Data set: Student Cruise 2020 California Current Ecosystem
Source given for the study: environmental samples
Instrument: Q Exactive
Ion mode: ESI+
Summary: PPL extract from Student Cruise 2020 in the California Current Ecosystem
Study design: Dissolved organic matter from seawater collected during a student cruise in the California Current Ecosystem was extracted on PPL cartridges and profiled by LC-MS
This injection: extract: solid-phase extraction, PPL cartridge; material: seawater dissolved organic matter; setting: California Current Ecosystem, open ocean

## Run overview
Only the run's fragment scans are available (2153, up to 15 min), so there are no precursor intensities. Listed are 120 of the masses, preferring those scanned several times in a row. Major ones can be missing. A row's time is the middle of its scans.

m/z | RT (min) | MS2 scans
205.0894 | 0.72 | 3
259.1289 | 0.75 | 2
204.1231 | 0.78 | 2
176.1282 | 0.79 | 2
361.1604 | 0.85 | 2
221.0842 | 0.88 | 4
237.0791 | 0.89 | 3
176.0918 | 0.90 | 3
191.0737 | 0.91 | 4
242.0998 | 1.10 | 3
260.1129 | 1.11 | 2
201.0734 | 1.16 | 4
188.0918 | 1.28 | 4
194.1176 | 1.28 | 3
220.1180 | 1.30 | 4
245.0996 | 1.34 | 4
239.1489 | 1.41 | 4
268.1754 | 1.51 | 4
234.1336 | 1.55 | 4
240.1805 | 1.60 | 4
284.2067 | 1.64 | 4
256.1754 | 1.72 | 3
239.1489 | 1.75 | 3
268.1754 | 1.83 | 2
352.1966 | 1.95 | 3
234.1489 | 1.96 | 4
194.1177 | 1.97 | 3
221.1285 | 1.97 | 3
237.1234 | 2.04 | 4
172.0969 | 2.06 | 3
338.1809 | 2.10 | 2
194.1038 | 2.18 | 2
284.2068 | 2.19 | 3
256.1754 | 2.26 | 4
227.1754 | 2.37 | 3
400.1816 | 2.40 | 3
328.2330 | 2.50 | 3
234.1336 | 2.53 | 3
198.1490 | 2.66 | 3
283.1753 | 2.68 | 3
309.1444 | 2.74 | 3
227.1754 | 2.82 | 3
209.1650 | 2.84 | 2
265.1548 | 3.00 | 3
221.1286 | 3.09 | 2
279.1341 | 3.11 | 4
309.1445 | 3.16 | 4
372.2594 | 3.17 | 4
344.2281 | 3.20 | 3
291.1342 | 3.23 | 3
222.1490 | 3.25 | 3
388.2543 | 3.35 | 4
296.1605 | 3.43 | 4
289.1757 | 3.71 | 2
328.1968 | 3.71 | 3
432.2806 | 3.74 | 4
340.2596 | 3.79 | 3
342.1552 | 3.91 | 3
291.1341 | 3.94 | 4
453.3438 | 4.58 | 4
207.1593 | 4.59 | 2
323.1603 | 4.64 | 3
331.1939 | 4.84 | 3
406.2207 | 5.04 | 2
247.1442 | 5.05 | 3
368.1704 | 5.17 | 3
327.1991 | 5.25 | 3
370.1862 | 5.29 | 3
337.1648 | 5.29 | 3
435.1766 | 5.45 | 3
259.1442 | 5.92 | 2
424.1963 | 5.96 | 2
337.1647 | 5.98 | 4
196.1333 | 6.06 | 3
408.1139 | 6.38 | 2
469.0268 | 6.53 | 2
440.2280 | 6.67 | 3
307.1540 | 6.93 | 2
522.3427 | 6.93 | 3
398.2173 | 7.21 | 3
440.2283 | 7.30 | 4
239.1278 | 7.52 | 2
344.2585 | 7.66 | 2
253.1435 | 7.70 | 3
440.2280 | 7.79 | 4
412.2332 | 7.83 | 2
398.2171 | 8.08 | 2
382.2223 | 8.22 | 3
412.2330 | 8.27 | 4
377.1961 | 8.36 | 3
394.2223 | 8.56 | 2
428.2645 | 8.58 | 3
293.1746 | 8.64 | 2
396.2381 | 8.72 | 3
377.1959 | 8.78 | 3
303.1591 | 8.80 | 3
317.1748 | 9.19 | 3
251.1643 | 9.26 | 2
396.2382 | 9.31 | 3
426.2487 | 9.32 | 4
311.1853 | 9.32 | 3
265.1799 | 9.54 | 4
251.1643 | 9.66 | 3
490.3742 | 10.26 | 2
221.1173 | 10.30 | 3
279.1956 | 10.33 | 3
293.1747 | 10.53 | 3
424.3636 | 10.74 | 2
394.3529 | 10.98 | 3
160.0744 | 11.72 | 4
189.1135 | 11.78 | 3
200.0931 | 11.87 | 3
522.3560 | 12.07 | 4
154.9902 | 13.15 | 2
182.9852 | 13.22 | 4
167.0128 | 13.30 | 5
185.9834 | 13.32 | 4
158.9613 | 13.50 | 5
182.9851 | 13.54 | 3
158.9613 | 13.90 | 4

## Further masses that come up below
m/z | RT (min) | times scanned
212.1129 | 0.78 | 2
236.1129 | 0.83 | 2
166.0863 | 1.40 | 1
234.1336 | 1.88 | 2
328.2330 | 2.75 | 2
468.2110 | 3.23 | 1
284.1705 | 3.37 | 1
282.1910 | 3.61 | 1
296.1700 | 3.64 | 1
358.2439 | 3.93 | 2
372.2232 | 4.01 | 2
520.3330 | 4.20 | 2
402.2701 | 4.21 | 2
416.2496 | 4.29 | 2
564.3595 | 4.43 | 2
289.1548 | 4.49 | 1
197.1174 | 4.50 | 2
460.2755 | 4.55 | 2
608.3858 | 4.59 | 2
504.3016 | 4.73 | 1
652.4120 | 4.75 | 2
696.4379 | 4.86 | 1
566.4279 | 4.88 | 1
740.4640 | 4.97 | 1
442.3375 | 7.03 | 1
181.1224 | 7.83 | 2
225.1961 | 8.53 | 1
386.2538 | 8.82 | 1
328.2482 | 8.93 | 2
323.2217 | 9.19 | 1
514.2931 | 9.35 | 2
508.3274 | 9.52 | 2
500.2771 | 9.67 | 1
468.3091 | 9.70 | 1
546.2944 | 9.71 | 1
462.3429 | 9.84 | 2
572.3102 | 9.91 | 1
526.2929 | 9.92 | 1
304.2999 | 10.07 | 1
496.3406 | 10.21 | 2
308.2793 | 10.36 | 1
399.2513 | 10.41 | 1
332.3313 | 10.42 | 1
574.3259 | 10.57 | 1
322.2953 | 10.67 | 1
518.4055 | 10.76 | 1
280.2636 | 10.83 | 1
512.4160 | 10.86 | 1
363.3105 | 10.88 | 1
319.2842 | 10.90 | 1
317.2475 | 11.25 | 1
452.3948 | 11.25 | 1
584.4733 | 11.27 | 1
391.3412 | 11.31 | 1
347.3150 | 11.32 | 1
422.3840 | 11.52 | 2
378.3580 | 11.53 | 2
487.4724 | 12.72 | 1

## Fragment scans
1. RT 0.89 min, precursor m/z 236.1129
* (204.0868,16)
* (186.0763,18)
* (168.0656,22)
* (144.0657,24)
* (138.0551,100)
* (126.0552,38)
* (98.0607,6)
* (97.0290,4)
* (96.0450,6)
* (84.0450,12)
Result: Likely Methyl 2-acetamido-2-deoxy-glucopyranoside, COC1OC(CO)C(O)C(O)C1NC(C)=O or a close isomer (C9H17NO6, [M+H]+).
Annotated peaks:
  84.0450: C4H6NO+
  96.0450: C5H6NO+
  97.0290: C5H5O2+
  98.0607: C5H8NO+
  126.0552: C6H8NO2+
  138.0551: C7H8NO2+
  144.0657: C6H10NO3+ (C3H8O3 lost)
  168.0656: C8H10NO3+
  186.0763: C8H12NO4+
  204.0868: C8H14NO5+ (CH4O lost)

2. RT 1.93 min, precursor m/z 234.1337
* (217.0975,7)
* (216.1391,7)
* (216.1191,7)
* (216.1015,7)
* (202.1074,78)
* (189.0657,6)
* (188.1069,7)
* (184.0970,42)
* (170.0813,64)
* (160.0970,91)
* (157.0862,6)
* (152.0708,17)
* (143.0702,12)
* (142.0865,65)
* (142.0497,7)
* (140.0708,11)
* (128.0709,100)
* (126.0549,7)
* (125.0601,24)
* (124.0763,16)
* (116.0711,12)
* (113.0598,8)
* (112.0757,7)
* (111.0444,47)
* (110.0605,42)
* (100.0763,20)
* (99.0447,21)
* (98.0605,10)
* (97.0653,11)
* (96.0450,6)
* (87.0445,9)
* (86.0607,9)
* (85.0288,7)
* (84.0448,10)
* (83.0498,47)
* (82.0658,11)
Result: [M+H]+ of C10H19NO5; a weak lead is N-(4-hydroxy-2,5-dimethoxy-6-methyloxan-3-yl)acetamide, COC1OC(C)C(OC)C(O)C1NC(C)=O or something close to it. Likely class: Organooxygen compounds.
Annotated peaks:
  82.0658: C5H8N+
  83.0498: C5H7O+
  84.0448: C4H6NO+
  85.0288: C4H5O2+
  86.0607: C4H8NO+
  87.0445: C4H7O2+
  96.0450: C5H6NO+
  97.0653: C6H9O+
  98.0605: C5H8NO+
  99.0447: C5H7O2+
  100.0763: C5H10NO+
  110.0605: C6H8NO+
  111.0444: C6H7O2+
  112.0757: C6H10NO+
  113.0598: C6H9O2+
  116.0711: C5H10NO2+
  124.0763: C7H10NO+
  125.0601: C7H9O2+
  126.0549: C6H8NO2+
  128.0709: C6H10NO2+
  140.0708: C7H10NO2+
  142.0865: C7H12NO2+ (C3H8O3 lost)
  143.0702: C7H11O3+ (C3H9NO2 lost)
  152.0708: C8H10NO2+
  157.0862: C8H13O3+ (C2H7NO2 lost)
  160.0970: C7H14NO3+ (C3H6O2 lost)
  170.0813: C8H12NO3+
  184.0970: C9H14NO3+
  202.1074: C9H16NO4+ (CH4O lost)

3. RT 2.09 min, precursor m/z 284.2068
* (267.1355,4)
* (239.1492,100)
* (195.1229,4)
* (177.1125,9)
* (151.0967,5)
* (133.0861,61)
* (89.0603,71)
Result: [M+NH4]+ of C12H26O6; best candidate, uncertain: 3,6,9,12,15-Pentaoxaheptadecan-1-ol, CCOCCOCCOCCOCCOCCO. Likely class: Organooxygen compounds.
Structure candidates for C12H26O6 [M+NH4]+, most likely first:
  3,6,9,12,15-Pentaoxaheptadecan-1-ol, CCOCCOCCOCCOCCOCCO (55%)
  something else (45%)
Annotated peaks:
  89.0603: C4H9O2+
  151.0967: C6H15O4+
  195.1229: C8H19O5+ (C4H11NO lost)
  239.1492: C10H23O6+ (C2H7N lost)

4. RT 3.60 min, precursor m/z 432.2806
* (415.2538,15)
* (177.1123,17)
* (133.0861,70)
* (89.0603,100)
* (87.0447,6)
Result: [M+NH4]+ of C18H38O10, probably Nonaethylene glycol, OCCOCCOCCOCCOCCOCCOCCOCCOCCO.
Structure candidates for C18H38O10 [M+NH4]+, most likely first:
  Nonaethylene glycol, OCCOCCOCCOCCOCCOCCOCCOCCOCCO (88%)
  something else (12%)
Annotated peaks:
  87.0447: C4H7O2+
  89.0603: C4H9O2+ (*CCOCCO)
  177.1123: C8H17O4+ (*CCOCCOCCOCCO)

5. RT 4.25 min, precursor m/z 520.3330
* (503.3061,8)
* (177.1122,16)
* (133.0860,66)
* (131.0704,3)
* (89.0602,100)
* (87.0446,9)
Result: [M+NH4]+, C22H46O12, C(COCCOCCOCCOCCOCCOCCOCCO)OCCOCCOCCO, undecaethylene glycol [level 2].
Annotated peaks:
  87.0446: C4H7O2+
  89.0602: C4H9O2+ (*CCOCCO)
  131.0704: C6H11O3+
  177.1122: C8H17O4+ (*CCOCCOCCOCCO)

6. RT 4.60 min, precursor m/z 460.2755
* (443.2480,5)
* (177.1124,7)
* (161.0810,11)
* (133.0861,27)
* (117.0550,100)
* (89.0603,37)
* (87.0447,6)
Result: [M+NH4]+ of C19H38O11, probably COC(=O)COCCOCCOCCOCCOCCOCCOCCOCCO.
Structure candidates for C19H38O11 [M+NH4]+, most likely first:
  COC(=O)COCCOCCOCCOCCOCCOCCOCCOCCO (74%)
  O=C(O)CCOCCOCCOCCOCCOCCOCCOCCOCCO (5%)
  something else (21%)
Annotated peaks:
  87.0447: C4H7O2+
  89.0603: C4H9O2+ (*CCOCCO)
  117.0550: C5H9O3+
  161.0810: C7H13O4+
  177.1124: C8H17O4+ (*CCOCCOCCOCCO)

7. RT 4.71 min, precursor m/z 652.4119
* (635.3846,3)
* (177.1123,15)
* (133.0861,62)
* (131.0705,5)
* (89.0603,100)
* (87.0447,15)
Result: C28H58O15, [M+NH4]+: HO-PEG14-OH or an isomer (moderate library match). OCCOCCOCCOCCOCCOCCOCCOCCOCCOCCOCCOCCOCCOCCO.
Annotated peaks:
  87.0447: C4H7O2+
  89.0603: C4H9O2+
  131.0705: C6H11O3+
  177.1123: C8H17O4+

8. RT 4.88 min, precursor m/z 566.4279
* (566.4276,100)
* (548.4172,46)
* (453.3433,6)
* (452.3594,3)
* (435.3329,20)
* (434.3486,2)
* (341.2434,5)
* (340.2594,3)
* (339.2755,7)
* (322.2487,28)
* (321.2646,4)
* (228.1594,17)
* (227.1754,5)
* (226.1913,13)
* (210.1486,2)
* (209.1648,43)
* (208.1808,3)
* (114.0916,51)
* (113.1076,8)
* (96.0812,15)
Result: [M+H]+ of C30H55N5O5; best candidate, uncertain: O=C1CCCCCNC(=O)CCCCCNC(=O)CCCCCNC(=O)CCCCCNC(=O)CCCCCN1.
Structure candidates for C30H55N5O5 [M+H]+, most likely first:
  O=C1CCCCCNC(=O)CCCCCNC(=O)CCCCCNC(=O)CCCCCNC(=O)CCCCCN1 (58%)
  something else (42%)
Annotated peaks:
  96.0812: C6H10N+
  113.1076: C6H13N2+
  114.0916: C6H12NO+
  208.1808: C12H22N3+
  209.1648: C12H21N2O+
  226.1913: C12H24N3O+
  227.1754: C12H23N2O2+
  228.1594: C12H22NO3+
  321.2646: C17H37O5+
  341.2434: C16H31N5O3+•
  566.4276: C30H56N5O5+ precursor

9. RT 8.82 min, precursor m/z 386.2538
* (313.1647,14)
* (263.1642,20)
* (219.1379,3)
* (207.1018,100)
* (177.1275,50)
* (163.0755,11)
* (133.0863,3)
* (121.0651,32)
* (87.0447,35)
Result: [M+NH4]+ of C20H32O6, probably Cc1cc(CCC(=O)OCCOCCOCCO)cc(C(C)(C)C)c1O. Likely class: Benzene and substituted derivatives.
Structure candidates for C20H32O6 [M+NH4]+, most likely first:
  Cc1cc(CCC(=O)OCCOCCOCCO)cc(C(C)(C)C)c1O (79%)
  something else (21%)
Annotated peaks:
  87.0447: C4H7O2+
  121.0651: C8H9O+
  163.0755: C10H11O2+
  177.1275: C12H17O+ (*Cc1cc(C)c(O)c(C(C)(C)C)c1)
  207.1018: C12H15O3+
  313.1647: C16H25O6+ (*c1cc(CCC(=O)OCCOCCOCCO)cc(C)c1O)

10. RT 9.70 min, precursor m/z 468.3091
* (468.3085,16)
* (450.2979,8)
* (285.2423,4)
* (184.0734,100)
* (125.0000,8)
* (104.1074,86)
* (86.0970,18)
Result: Fragments are those of a lysophosphatidylcholine. Mass fits LPC 14:0, C22H46NO7P, as [M+H]+.
Annotated peaks:
  86.0970: C5H12N+
  104.1074: C5H14NO+
  125.0000: C2H6O4P+
  184.0734: C5H15NO4P+
  468.3085: C22H47NO7P+ precursor

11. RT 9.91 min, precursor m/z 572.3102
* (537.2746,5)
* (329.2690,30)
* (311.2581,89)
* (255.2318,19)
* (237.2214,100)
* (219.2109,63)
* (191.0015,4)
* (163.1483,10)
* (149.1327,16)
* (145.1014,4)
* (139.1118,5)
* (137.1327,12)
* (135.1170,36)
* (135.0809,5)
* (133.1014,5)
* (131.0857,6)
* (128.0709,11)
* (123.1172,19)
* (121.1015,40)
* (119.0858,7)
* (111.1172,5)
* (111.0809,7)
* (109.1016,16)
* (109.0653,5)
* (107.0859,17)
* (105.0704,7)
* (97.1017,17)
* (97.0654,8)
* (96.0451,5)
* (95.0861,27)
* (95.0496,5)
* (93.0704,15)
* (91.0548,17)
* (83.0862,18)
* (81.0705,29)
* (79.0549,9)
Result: Probably SQMG 16:1, C25H46O11S, as [M+NH4]+.
Annotated peaks:
  79.0549: C6H7+
  81.0705: C6H9+
  83.0862: C6H11+
  91.0548: C7H7+
  93.0704: C7H9+
  95.0496: C6H7O+
  95.0861: C7H11+
  97.0654: C6H9O+
  97.1017: C7H13+
  105.0704: C8H9+
  107.0859: C8H11+
  109.0653: C7H9O+
  109.1016: C8H13+
  111.0809: C7H11O+
  111.1172: C8H15+
  119.0858: C9H11+
  123.1172: C9H15+
  131.0857: C10H11+
  135.0809: C9H11O+
  135.1170: C10H15+
  137.1327: C10H17+
  139.1118: C9H15O+
  149.1327: C11H17+
  163.1483: C12H19+
  191.0015: C6H7O5S+
  219.2109: C16H27+
  237.2214: C16H29O+
  255.2318: C16H31O2+
  329.2690: C19H37O4+
  537.2746: C25H45O10S+ (H2O + NH3 lost)

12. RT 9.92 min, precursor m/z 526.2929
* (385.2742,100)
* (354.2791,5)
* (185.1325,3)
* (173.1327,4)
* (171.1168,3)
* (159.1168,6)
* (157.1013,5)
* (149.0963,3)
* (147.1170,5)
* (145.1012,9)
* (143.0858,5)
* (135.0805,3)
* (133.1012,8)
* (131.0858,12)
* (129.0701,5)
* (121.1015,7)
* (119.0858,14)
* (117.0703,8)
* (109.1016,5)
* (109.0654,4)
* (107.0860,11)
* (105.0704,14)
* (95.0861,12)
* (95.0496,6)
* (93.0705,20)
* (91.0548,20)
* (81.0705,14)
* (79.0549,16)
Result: Fragments are those of a lysophosphatidylethanolamine. Mass fits LPE 22:6, C27H44NO7P, as [M+H]+. The chain is known only by its carbons and double bonds.
Annotated peaks:
  79.0549: C6H7+
  81.0705: C6H9+
  91.0548: C7H7+
  93.0705: C7H9+
  95.0496: C6H7O+
  95.0861: C7H11+
  105.0704: C8H9+
  107.0860: C8H11+
  109.1016: C8H13+
  117.0703: C9H9+
  119.0858: C9H11+
  129.0701: C10H9+
  131.0858: C10H11+
  143.0858: C11H11+
  147.1170: C11H15+
  157.1013: C12H13+
  159.1168: C12H15+
  385.2742: C25H37O3+

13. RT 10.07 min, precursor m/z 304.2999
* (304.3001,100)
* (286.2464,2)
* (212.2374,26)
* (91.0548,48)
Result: Benzododecinium, CCCCCCCCCCCC[N+](C)(C)Cc1ccccc1 or a close isomer (C21H38N, [M]+). Likely class: Benzene and substituted derivatives.
Annotated peaks:
  91.0548: C7H7+
  212.2374: C14H30N+ (C7H8 lost)
  304.3001: C21H38N+ precursor

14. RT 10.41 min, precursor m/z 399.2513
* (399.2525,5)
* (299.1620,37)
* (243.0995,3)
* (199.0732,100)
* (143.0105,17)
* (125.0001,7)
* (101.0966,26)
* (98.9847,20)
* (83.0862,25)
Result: Putatively Tri(butoxyethyl)phosphate (C18H39O7P, [M+H]+): C(CC)COCCOP(=O)(OCCOCCCC)OCCOCCCC. Compound class: Organic acids and derivatives / Organic phosphoric acids and derivatives.
Annotated peaks:
  83.0862: C6H11+
  98.9847: H4O4P+
  101.0966: C6H13O+ (*CCOCCCC)
  125.0001: C2H6O4P+
  143.0105: C2H8O5P+
  199.0732: C6H16O5P+
  243.0995: C8H20O6P+
  299.1620: C12H28O6P+ (*OP(=O)(OCCOCCCC)OCCOCCCC)
  399.2525: C18H40O7P+ precursor

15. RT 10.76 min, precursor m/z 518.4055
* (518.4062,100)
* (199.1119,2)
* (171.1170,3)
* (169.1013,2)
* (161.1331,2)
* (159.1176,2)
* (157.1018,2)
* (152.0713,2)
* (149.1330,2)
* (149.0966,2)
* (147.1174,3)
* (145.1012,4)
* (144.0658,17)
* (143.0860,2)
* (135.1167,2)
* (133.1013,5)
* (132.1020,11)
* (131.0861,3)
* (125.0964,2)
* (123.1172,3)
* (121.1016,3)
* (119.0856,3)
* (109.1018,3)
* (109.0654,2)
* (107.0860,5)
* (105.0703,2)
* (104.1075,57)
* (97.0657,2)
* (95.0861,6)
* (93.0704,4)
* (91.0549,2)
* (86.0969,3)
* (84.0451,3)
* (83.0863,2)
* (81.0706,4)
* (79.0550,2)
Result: [M+H]+ of C28H55NO7; a weak lead is LDGCC 18:0, CCCCCCCCCCCCCCCCCC(=O)OCC(O)COC(OCC[N+](C)(C)C)C(=O)[O-] or something close to it.
Annotated peaks:
  81.0706: C6H9+
  83.0863: C6H11+
  84.0451: C4H6NO+
  86.0969: C5H12N+
  91.0549: C7H7+
  93.0704: C7H9+
  95.0861: C7H11+
  104.1075: C5H14NO+
  107.0860: C8H11+
  109.1018: C8H13+
  119.0856: C9H11+
  123.1172: C9H15+
  131.0861: C10H11+
  132.1020: C6H14NO2+
  135.1167: C10H15+
  144.0658: C6H10NO3+
  147.1174: C11H15+
  152.0713: C8H10NO2+
  161.1331: C12H17+
  171.1170: C13H15+
  518.4062: C28H56NO7+ precursor

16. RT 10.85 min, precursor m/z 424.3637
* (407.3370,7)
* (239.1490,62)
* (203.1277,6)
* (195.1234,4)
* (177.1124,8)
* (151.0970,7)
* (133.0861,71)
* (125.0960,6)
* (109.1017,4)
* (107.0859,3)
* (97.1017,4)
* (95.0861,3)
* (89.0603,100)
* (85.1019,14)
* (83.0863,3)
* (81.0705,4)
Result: [M+NH4]+ of C22H46O6; a weak lead is Laureth-5, CCCCCCCCCCCCOCCOCCOCCOCCOCCO or something close to it. Likely class: Organooxygen compounds.
Annotated peaks:
  81.0705: C6H9+
  85.1019: C6H13+
  125.0960: C8H13O+
  151.0970: C6H15O4+
  195.1234: C8H19O5+
  203.1277: C10H19O4+
  239.1490: C10H23O6+
  407.3370: C22H47O6+ (NH3 lost)

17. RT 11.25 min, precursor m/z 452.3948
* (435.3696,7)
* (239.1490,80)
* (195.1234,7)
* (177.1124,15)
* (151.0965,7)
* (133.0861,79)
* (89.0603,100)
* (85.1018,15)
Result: Likely CCCCCCCCCCCCCCOCCOCCOCCOCCOCCO or a close isomer (C24H50O6, [M+NH4]+). Likely class: Organooxygen compounds.
Annotated peaks:
  85.1018: C6H13+
  151.0965: C6H15O4+
  195.1234: C8H19O5+
  239.1490: C10H23O6+
  435.3696: C24H51O6+ (NH3 lost)

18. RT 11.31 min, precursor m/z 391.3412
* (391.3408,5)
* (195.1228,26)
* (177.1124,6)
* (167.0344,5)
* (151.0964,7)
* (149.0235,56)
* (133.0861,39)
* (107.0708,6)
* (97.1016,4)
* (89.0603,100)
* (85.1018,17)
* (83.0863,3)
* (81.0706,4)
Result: Likely 2-[2-[2-(2-tetradecoxyethoxy)ethoxy]ethoxy]ethanol, CCCCCCCCCCCCCCOCCOCCOCCOCCO or a close isomer (C22H46O5, [M+H]+). Likely class: Organooxygen compounds.
Annotated peaks:
  85.1018: C6H13+
  107.0708: C4H11O3+
  151.0964: C6H15O4+
  195.1228: C8H19O5+
  391.3408: C22H47O5+ precursor

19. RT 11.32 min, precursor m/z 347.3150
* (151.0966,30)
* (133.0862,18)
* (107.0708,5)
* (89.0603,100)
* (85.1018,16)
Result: Likely 2-[2-(2-tetradecoxyethoxy)ethoxy]ethanol, CCCCCCCCCCCCCCOCCOCCOCCO or a close isomer (C20H42O4, [M+H]+). Likely class: Organooxygen compounds.
Annotated peaks:
  85.1018: C6H13+
  107.0708: C4H11O3+
  151.0966: C6H15O4+

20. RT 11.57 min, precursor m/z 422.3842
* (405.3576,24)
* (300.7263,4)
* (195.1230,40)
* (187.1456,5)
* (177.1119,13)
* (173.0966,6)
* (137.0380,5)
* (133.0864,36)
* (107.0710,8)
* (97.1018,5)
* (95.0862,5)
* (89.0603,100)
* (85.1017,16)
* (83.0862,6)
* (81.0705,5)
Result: [M+NH4]+ of C23H48O5; a weak lead is 2-[2-[2-(2-pentadecoxyethoxy)ethoxy]ethoxy]ethanol, CCCCCCCCCCCCCCCOCCOCCOCCOCCO or something close to it. Likely class: Organooxygen compounds.
Annotated peaks:
  81.0705: C6H9+
  83.0862: C6H11+
  85.1017: C6H13+
  95.0862: C7H11+
  97.1018: C7H13+
  107.0710: C4H11O3+
  195.1230: C8H19O5+

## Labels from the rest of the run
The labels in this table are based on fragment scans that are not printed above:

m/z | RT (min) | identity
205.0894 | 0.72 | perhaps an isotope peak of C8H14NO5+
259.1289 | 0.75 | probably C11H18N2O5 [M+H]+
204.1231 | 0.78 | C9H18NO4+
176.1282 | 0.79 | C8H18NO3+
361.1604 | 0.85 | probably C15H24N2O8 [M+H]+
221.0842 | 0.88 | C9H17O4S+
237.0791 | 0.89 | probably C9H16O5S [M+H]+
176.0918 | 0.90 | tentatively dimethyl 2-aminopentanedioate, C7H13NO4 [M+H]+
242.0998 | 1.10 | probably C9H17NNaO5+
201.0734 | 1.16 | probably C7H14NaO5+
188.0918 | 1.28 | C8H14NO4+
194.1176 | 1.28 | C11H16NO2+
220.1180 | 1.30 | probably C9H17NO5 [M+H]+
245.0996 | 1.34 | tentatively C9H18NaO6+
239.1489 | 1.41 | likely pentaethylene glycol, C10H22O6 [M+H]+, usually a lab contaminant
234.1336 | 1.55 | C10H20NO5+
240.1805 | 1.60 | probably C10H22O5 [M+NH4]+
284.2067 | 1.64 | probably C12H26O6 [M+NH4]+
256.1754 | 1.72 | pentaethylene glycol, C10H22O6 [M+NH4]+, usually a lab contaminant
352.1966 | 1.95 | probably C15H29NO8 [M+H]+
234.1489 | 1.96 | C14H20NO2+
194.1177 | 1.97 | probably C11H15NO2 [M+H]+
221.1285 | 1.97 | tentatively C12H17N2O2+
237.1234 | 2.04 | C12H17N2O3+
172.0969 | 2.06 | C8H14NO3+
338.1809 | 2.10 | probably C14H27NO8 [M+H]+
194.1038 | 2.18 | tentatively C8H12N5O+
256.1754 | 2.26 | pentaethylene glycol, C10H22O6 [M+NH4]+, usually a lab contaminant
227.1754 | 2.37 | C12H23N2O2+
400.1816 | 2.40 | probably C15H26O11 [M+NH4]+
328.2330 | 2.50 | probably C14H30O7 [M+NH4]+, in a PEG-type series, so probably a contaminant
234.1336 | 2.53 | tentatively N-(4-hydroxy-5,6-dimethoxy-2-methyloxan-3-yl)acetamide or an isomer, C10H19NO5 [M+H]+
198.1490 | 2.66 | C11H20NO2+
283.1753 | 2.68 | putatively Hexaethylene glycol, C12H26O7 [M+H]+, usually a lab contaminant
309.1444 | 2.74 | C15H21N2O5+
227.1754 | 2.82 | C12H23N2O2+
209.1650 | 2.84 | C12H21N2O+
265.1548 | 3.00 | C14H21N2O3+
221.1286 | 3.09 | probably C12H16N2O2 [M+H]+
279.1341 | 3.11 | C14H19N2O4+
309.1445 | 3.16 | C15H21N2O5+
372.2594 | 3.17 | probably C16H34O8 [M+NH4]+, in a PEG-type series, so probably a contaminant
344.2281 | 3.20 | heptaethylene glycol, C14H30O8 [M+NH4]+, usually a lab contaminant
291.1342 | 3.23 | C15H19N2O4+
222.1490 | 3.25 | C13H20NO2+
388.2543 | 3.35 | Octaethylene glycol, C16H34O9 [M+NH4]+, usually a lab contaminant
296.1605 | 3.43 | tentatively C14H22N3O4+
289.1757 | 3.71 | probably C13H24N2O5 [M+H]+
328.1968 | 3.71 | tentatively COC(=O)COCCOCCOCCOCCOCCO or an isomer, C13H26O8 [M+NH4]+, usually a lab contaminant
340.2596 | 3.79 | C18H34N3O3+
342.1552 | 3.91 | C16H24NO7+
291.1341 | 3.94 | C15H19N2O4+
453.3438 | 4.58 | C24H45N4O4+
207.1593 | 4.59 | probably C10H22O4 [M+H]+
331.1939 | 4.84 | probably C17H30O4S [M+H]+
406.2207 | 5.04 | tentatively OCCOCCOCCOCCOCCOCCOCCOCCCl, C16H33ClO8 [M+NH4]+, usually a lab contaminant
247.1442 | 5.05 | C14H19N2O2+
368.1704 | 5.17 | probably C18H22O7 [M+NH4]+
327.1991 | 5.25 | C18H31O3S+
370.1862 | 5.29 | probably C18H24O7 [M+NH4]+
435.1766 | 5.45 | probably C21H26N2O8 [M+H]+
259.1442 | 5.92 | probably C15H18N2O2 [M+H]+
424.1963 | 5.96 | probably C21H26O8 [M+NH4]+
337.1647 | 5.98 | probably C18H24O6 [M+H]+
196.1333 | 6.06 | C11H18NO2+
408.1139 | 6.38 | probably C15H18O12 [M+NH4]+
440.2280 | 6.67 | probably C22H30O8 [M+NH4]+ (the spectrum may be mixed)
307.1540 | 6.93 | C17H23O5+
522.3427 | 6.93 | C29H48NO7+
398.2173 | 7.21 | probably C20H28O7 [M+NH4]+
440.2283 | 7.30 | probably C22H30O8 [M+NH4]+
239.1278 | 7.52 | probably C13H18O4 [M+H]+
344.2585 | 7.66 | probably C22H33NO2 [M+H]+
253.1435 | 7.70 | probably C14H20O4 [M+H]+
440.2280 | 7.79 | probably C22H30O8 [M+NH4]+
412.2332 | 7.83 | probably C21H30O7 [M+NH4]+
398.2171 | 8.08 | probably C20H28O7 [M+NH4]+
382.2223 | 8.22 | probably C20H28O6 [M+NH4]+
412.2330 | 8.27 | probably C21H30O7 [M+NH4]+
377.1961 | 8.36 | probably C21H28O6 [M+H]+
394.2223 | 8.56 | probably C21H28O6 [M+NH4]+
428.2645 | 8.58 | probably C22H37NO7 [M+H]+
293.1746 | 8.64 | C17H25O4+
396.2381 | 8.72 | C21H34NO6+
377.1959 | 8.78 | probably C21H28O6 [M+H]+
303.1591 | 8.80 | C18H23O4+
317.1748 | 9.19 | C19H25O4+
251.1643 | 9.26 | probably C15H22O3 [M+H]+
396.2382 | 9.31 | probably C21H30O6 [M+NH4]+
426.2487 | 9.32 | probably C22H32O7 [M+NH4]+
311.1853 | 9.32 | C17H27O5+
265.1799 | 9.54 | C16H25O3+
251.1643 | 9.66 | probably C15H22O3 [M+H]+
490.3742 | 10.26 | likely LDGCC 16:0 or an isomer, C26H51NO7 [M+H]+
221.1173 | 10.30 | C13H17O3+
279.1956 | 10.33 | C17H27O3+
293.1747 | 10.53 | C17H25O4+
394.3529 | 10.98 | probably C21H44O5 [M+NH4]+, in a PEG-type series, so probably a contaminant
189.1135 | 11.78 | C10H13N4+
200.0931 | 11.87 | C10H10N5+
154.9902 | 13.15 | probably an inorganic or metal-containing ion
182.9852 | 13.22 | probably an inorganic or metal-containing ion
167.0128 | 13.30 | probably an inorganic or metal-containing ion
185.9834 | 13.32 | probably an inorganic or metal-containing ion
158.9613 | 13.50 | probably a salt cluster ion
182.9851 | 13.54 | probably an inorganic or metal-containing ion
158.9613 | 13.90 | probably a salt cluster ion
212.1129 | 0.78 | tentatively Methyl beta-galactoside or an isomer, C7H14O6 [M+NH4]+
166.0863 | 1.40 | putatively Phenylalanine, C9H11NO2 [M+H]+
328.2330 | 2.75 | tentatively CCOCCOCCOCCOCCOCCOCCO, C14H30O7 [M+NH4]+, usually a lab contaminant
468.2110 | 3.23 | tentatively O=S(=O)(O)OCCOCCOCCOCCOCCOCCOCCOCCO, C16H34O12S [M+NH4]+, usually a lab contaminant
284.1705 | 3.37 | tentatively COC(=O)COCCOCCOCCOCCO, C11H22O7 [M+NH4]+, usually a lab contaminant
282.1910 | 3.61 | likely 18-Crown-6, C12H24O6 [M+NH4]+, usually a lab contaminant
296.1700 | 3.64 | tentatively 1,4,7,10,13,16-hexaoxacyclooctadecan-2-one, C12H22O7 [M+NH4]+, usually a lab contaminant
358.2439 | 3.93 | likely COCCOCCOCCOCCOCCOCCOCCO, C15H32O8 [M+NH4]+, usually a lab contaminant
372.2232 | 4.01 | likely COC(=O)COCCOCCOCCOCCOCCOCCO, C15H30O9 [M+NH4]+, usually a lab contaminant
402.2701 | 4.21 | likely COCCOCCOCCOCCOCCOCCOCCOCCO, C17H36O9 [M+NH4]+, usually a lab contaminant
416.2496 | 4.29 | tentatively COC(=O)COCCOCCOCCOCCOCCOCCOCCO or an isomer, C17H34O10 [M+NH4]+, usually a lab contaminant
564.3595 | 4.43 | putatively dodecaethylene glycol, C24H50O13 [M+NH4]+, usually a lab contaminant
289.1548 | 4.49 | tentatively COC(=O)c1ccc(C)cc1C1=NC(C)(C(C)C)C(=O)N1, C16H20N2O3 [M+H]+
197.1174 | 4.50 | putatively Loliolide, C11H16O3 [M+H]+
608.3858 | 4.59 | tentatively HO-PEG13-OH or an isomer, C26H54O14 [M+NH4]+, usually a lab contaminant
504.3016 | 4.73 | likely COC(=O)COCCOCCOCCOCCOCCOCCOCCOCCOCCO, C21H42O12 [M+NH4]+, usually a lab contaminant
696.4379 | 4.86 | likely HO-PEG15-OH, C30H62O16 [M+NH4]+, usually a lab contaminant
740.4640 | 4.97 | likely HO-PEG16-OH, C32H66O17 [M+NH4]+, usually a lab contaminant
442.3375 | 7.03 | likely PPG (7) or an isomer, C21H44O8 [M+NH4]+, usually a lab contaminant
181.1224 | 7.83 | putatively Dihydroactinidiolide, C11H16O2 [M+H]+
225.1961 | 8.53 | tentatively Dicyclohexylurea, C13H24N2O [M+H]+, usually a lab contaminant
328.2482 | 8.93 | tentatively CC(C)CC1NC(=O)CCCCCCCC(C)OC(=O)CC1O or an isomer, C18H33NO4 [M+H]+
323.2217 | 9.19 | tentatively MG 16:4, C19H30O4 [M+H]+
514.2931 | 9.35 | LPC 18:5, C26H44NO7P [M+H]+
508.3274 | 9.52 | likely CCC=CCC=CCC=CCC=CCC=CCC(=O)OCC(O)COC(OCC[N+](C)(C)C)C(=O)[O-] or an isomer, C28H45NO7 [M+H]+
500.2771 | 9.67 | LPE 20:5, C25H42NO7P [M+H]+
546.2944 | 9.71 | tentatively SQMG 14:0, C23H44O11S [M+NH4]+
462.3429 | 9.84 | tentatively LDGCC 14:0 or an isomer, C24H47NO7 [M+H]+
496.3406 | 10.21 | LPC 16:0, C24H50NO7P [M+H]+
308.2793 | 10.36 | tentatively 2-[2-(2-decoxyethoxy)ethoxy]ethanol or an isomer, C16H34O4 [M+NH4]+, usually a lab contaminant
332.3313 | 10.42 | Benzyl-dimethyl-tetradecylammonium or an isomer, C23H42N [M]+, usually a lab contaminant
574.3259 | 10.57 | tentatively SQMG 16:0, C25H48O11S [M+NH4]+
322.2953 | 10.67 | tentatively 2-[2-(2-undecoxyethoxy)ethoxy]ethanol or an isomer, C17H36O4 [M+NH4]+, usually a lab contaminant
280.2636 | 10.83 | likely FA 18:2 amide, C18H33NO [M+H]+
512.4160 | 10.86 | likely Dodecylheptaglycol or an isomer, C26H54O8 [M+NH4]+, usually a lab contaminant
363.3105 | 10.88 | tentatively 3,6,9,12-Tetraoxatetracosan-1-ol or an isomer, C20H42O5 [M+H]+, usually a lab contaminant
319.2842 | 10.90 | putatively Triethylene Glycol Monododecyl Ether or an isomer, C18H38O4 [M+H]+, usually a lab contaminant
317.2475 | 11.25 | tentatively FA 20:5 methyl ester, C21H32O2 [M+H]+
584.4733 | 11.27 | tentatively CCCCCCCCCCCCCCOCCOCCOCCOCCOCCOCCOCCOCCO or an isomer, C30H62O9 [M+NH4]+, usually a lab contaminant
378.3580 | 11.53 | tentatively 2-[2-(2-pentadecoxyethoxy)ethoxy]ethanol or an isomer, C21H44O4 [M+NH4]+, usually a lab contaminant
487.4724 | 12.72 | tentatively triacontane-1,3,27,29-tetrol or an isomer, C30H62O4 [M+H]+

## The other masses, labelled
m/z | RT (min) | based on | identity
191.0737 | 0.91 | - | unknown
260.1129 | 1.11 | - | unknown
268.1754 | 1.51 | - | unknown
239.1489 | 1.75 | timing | probably [M+H]+ of the molecule that gives 256.1754 (pentaethylene glycol), usually a lab contaminant
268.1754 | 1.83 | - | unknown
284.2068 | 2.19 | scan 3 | tentatively 3,6,9,12,15-Pentaoxaheptadecan-1-ol, C12H26O6 [M+NH4]+, usually a lab contaminant
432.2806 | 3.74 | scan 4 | likely Nonaethylene glycol, C18H38O10 [M+NH4]+, usually a lab contaminant
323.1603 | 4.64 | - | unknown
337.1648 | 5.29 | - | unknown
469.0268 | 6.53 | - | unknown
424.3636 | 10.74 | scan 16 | tentatively Laureth-5 or an isomer, C22H46O6 [M+NH4]+, usually a lab contaminant
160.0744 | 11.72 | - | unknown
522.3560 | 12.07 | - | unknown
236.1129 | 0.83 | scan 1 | likely Methyl 2-acetamido-2-deoxy-glucopyranoside or an isomer, C9H17NO6 [M+H]+
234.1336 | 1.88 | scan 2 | tentatively N-(4-hydroxy-2,5-dimethoxy-6-methyloxan-3-yl)acetamide or an isomer, C10H19NO5 [M+H]+
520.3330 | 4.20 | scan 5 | putatively undecaethylene glycol, C22H46O12 [M+NH4]+, usually a lab contaminant
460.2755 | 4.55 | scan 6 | likely COC(=O)COCCOCCOCCOCCOCCOCCOCCOCCO, C19H38O11 [M+NH4]+, usually a lab contaminant
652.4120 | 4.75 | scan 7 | tentatively HO-PEG14-OH or an isomer, C28H58O15 [M+NH4]+, usually a lab contaminant
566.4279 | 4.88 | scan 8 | tentatively O=C1CCCCCNC(=O)CCCCCNC(=O)CCCCCNC(=O)CCCCCNC(=O)CCCCCN1, C30H55N5O5 [M+H]+, usually a lab contaminant
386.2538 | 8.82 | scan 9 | likely Cc1cc(CCC(=O)OCCOCCOCCO)cc(C(C)(C)C)c1O, C20H32O6 [M+NH4]+, usually a lab contaminant
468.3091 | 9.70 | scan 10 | LPC 14:0, C22H46NO7P [M+H]+
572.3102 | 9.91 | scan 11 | likely SQMG 16:1, C25H46O11S [M+NH4]+
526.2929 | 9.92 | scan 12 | LPE 22:6, C27H44NO7P [M+H]+
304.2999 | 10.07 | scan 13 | Benzododecinium or an isomer, C21H38N [M]+, usually a lab contaminant
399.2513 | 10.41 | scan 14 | putatively Tri(butoxyethyl)phosphate, C18H39O7P [M+H]+, usually a lab contaminant
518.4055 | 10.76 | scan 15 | tentatively LDGCC 18:0 or an isomer, C28H55NO7 [M+H]+
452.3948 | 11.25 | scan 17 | likely CCCCCCCCCCCCCCOCCOCCOCCOCCOCCO or an isomer, C24H50O6 [M+NH4]+, usually a lab contaminant
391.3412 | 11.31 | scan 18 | likely 2-[2-[2-(2-tetradecoxyethoxy)ethoxy]ethoxy]ethanol or an isomer, C22H46O5 [M+H]+, usually a lab contaminant
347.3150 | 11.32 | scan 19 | likely 2-[2-(2-tetradecoxyethoxy)ethoxy]ethanol or an isomer, C20H42O4 [M+H]+, usually a lab contaminant
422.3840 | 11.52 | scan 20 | tentatively 2-[2-[2-(2-pentadecoxyethoxy)ethoxy]ethoxy]ethanol or an isomer, C23H48O5 [M+NH4]+, usually a lab contaminant

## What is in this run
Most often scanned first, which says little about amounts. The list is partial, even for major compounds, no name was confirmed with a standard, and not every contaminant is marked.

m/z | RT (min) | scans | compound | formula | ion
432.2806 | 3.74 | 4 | likely Nonaethylene glycol, usually a lab contaminant | C18H38O10 | [M+NH4]+
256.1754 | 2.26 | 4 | pentaethylene glycol, usually a lab contaminant | C10H22O6 | [M+NH4]+
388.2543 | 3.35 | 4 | Octaethylene glycol, usually a lab contaminant | C16H34O9 | [M+NH4]+
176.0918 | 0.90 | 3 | tentatively dimethyl 2-aminopentanedioate | C7H13NO4 | [M+H]+
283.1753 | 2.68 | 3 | putatively Hexaethylene glycol, usually a lab contaminant | C12H26O7 | [M+H]+
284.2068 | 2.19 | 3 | tentatively 3,6,9,12,15-Pentaoxaheptadecan-1-ol, usually a lab contaminant | C12H26O6 | [M+NH4]+
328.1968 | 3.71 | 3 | tentatively COC(=O)COCCOCCOCCOCCOCCO or an isomer, usually a lab contaminant | C13H26O8 | [M+NH4]+
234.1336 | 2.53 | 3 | tentatively N-(4-hydroxy-5,6-dimethoxy-2-methyloxan-3-yl)acetamide or an isomer | C10H19NO5 | [M+H]+
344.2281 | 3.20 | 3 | heptaethylene glycol, usually a lab contaminant | C14H30O8 | [M+NH4]+
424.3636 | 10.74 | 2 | tentatively Laureth-5 or an isomer, usually a lab contaminant | C22H46O6 | [M+NH4]+
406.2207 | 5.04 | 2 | tentatively OCCOCCOCCOCCOCCOCCOCCOCCCl, usually a lab contaminant | C16H33ClO8 | [M+NH4]+
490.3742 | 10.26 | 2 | likely LDGCC 16:0 or an isomer | C26H51NO7 | [M+H]+
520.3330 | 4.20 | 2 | putatively undecaethylene glycol, usually a lab contaminant | C22H46O12 | [M+NH4]+
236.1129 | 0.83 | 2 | likely Methyl 2-acetamido-2-deoxy-glucopyranoside or an isomer | C9H17NO6 | [M+H]+
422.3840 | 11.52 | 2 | tentatively 2-[2-[2-(2-pentadecoxyethoxy)ethoxy]ethoxy]ethanol or an isomer, usually a lab contaminant | C23H48O5 | [M+NH4]+
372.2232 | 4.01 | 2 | likely COC(=O)COCCOCCOCCOCCOCCOCCO, usually a lab contaminant | C15H30O9 | [M+NH4]+
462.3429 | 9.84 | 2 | tentatively LDGCC 14:0 or an isomer | C24H47NO7 | [M+H]+
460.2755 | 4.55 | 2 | likely COC(=O)COCCOCCOCCOCCOCCOCCOCCOCCO, usually a lab contaminant | C19H38O11 | [M+NH4]+
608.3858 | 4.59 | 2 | tentatively HO-PEG13-OH or an isomer, usually a lab contaminant | C26H54O14 | [M+NH4]+
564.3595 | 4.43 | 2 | putatively dodecaethylene glycol, usually a lab contaminant | C24H50O13 | [M+NH4]+
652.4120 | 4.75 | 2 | tentatively HO-PEG14-OH or an isomer, usually a lab contaminant | C28H58O15 | [M+NH4]+
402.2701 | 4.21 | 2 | likely COCCOCCOCCOCCOCCOCCOCCOCCO, usually a lab contaminant | C17H36O9 | [M+NH4]+
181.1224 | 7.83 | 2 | putatively Dihydroactinidiolide | C11H16O2 | [M+H]+
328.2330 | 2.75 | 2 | tentatively CCOCCOCCOCCOCCOCCOCCO, usually a lab contaminant | C14H30O7 | [M+NH4]+
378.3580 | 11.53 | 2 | tentatively 2-[2-(2-pentadecoxyethoxy)ethoxy]ethanol or an isomer, usually a lab contaminant | C21H44O4 | [M+NH4]+
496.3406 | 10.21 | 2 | LPC 16:0 | C24H50NO7P | [M+H]+
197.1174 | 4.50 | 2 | putatively Loliolide | C11H16O3 | [M+H]+
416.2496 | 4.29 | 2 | tentatively COC(=O)COCCOCCOCCOCCOCCOCCOCCO or an isomer, usually a lab contaminant | C17H34O10 | [M+NH4]+
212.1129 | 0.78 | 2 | tentatively Methyl beta-galactoside or an isomer | C7H14O6 | [M+NH4]+
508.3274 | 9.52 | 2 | likely CCC=CCC=CCC=CCC=CCC=CCC(=O)OCC(O)COC(OCC[N+](C)(C)C)C(=O)[O-] or an isomer | C28H45NO7 | [M+H]+
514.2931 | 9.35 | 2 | LPC 18:5 | C26H44NO7P | [M+H]+
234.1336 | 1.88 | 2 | tentatively N-(4-hydroxy-2,5-dimethoxy-6-methyloxan-3-yl)acetamide or an isomer | C10H19NO5 | [M+H]+
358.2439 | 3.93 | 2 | likely COCCOCCOCCOCCOCCOCCOCCO, usually a lab contaminant | C15H32O8 | [M+NH4]+
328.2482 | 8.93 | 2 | tentatively CC(C)CC1NC(=O)CCCCCCCC(C)OC(=O)CC1O or an isomer | C18H33NO4 | [M+H]+
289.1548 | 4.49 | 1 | tentatively COC(=O)c1ccc(C)cc1C1=NC(C)(C(C)C)C(=O)N1 | C16H20N2O3 | [M+H]+
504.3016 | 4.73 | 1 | likely COC(=O)COCCOCCOCCOCCOCCOCCOCCOCCOCCO, usually a lab contaminant | C21H42O12 | [M+NH4]+
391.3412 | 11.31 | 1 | likely 2-[2-[2-(2-tetradecoxyethoxy)ethoxy]ethoxy]ethanol or an isomer, usually a lab contaminant | C22H46O5 | [M+H]+
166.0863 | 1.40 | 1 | putatively Phenylalanine | C9H11NO2 | [M+H]+
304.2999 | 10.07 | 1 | Benzododecinium or an isomer, usually a lab contaminant | C21H38N | [M]+
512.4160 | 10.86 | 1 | likely Dodecylheptaglycol or an isomer, usually a lab contaminant | C26H54O8 | [M+NH4]+
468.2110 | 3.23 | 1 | tentatively O=S(=O)(O)OCCOCCOCCOCCOCCOCCOCCOCCO, usually a lab contaminant | C16H34O12S | [M+NH4]+
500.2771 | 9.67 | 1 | LPE 20:5 | C25H42NO7P | [M+H]+
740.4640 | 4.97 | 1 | likely HO-PEG16-OH, usually a lab contaminant | C32H66O17 | [M+NH4]+
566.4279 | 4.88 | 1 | tentatively O=C1CCCCCNC(=O)CCCCCNC(=O)CCCCCNC(=O)CCCCCNC(=O)CCCCCN1, usually a lab contaminant | C30H55N5O5 | [M+H]+
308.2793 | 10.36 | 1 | tentatively 2-[2-(2-decoxyethoxy)ethoxy]ethanol or an isomer, usually a lab contaminant | C16H34O4 | [M+NH4]+
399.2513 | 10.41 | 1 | putatively Tri(butoxyethyl)phosphate, usually a lab contaminant | C18H39O7P | [M+H]+
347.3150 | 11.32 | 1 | likely 2-[2-(2-tetradecoxyethoxy)ethoxy]ethanol or an isomer, usually a lab contaminant | C20H42O4 | [M+H]+
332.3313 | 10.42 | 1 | Benzyl-dimethyl-tetradecylammonium or an isomer, usually a lab contaminant | C23H42N | [M]+
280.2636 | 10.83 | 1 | likely FA 18:2 amide | C18H33NO | [M+H]+
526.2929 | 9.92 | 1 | LPE 22:6 | C27H44NO7P | [M+H]+
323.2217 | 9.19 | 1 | tentatively MG 16:4 | C19H30O4 | [M+H]+
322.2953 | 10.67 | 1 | tentatively 2-[2-(2-undecoxyethoxy)ethoxy]ethanol or an isomer, usually a lab contaminant | C17H36O4 | [M+NH4]+
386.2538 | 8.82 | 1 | likely Cc1cc(CCC(=O)OCCOCCOCCO)cc(C(C)(C)C)c1O, usually a lab contaminant | C20H32O6 | [M+NH4]+
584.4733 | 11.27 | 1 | tentatively CCCCCCCCCCCCCCOCCOCCOCCOCCOCCOCCOCCOCCO or an isomer, usually a lab contaminant | C30H62O9 | [M+NH4]+
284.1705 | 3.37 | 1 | tentatively COC(=O)COCCOCCOCCOCCO, usually a lab contaminant | C11H22O7 | [M+NH4]+
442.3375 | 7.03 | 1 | likely PPG (7) or an isomer, usually a lab contaminant | C21H44O8 | [M+NH4]+
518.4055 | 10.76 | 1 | tentatively LDGCC 18:0 or an isomer | C28H55NO7 | [M+H]+
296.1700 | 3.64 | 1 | tentatively 1,4,7,10,13,16-hexaoxacyclooctadecan-2-one, usually a lab contaminant | C12H22O7 | [M+NH4]+
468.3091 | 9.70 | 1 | LPC 14:0 | C22H46NO7P | [M+H]+
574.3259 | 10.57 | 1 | tentatively SQMG 16:0 | C25H48O11S | [M+NH4]+
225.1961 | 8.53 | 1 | tentatively Dicyclohexylurea, usually a lab contaminant | C13H24N2O | [M+H]+
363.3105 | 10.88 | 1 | tentatively 3,6,9,12-Tetraoxatetracosan-1-ol or an isomer, usually a lab contaminant | C20H42O5 | [M+H]+
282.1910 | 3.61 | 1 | likely 18-Crown-6, usually a lab contaminant | C12H24O6 | [M+NH4]+
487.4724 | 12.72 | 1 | tentatively triacontane-1,3,27,29-tetrol or an isomer | C30H62O4 | [M+H]+
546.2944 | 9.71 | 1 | tentatively SQMG 14:0 | C23H44O11S | [M+NH4]+
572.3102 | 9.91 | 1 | likely SQMG 16:1 | C25H46O11S | [M+NH4]+
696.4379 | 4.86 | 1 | likely HO-PEG15-OH, usually a lab contaminant | C30H62O16 | [M+NH4]+
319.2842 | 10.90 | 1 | putatively Triethylene Glycol Monododecyl Ether or an isomer, usually a lab contaminant | C18H38O4 | [M+H]+
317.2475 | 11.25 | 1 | tentatively FA 20:5 methyl ester | C21H32O2 | [M+H]+
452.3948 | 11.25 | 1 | likely CCCCCCCCCCCCCCOCCOCCOCCOCCOCCO or an isomer, usually a lab contaminant | C24H50O6 | [M+NH4]+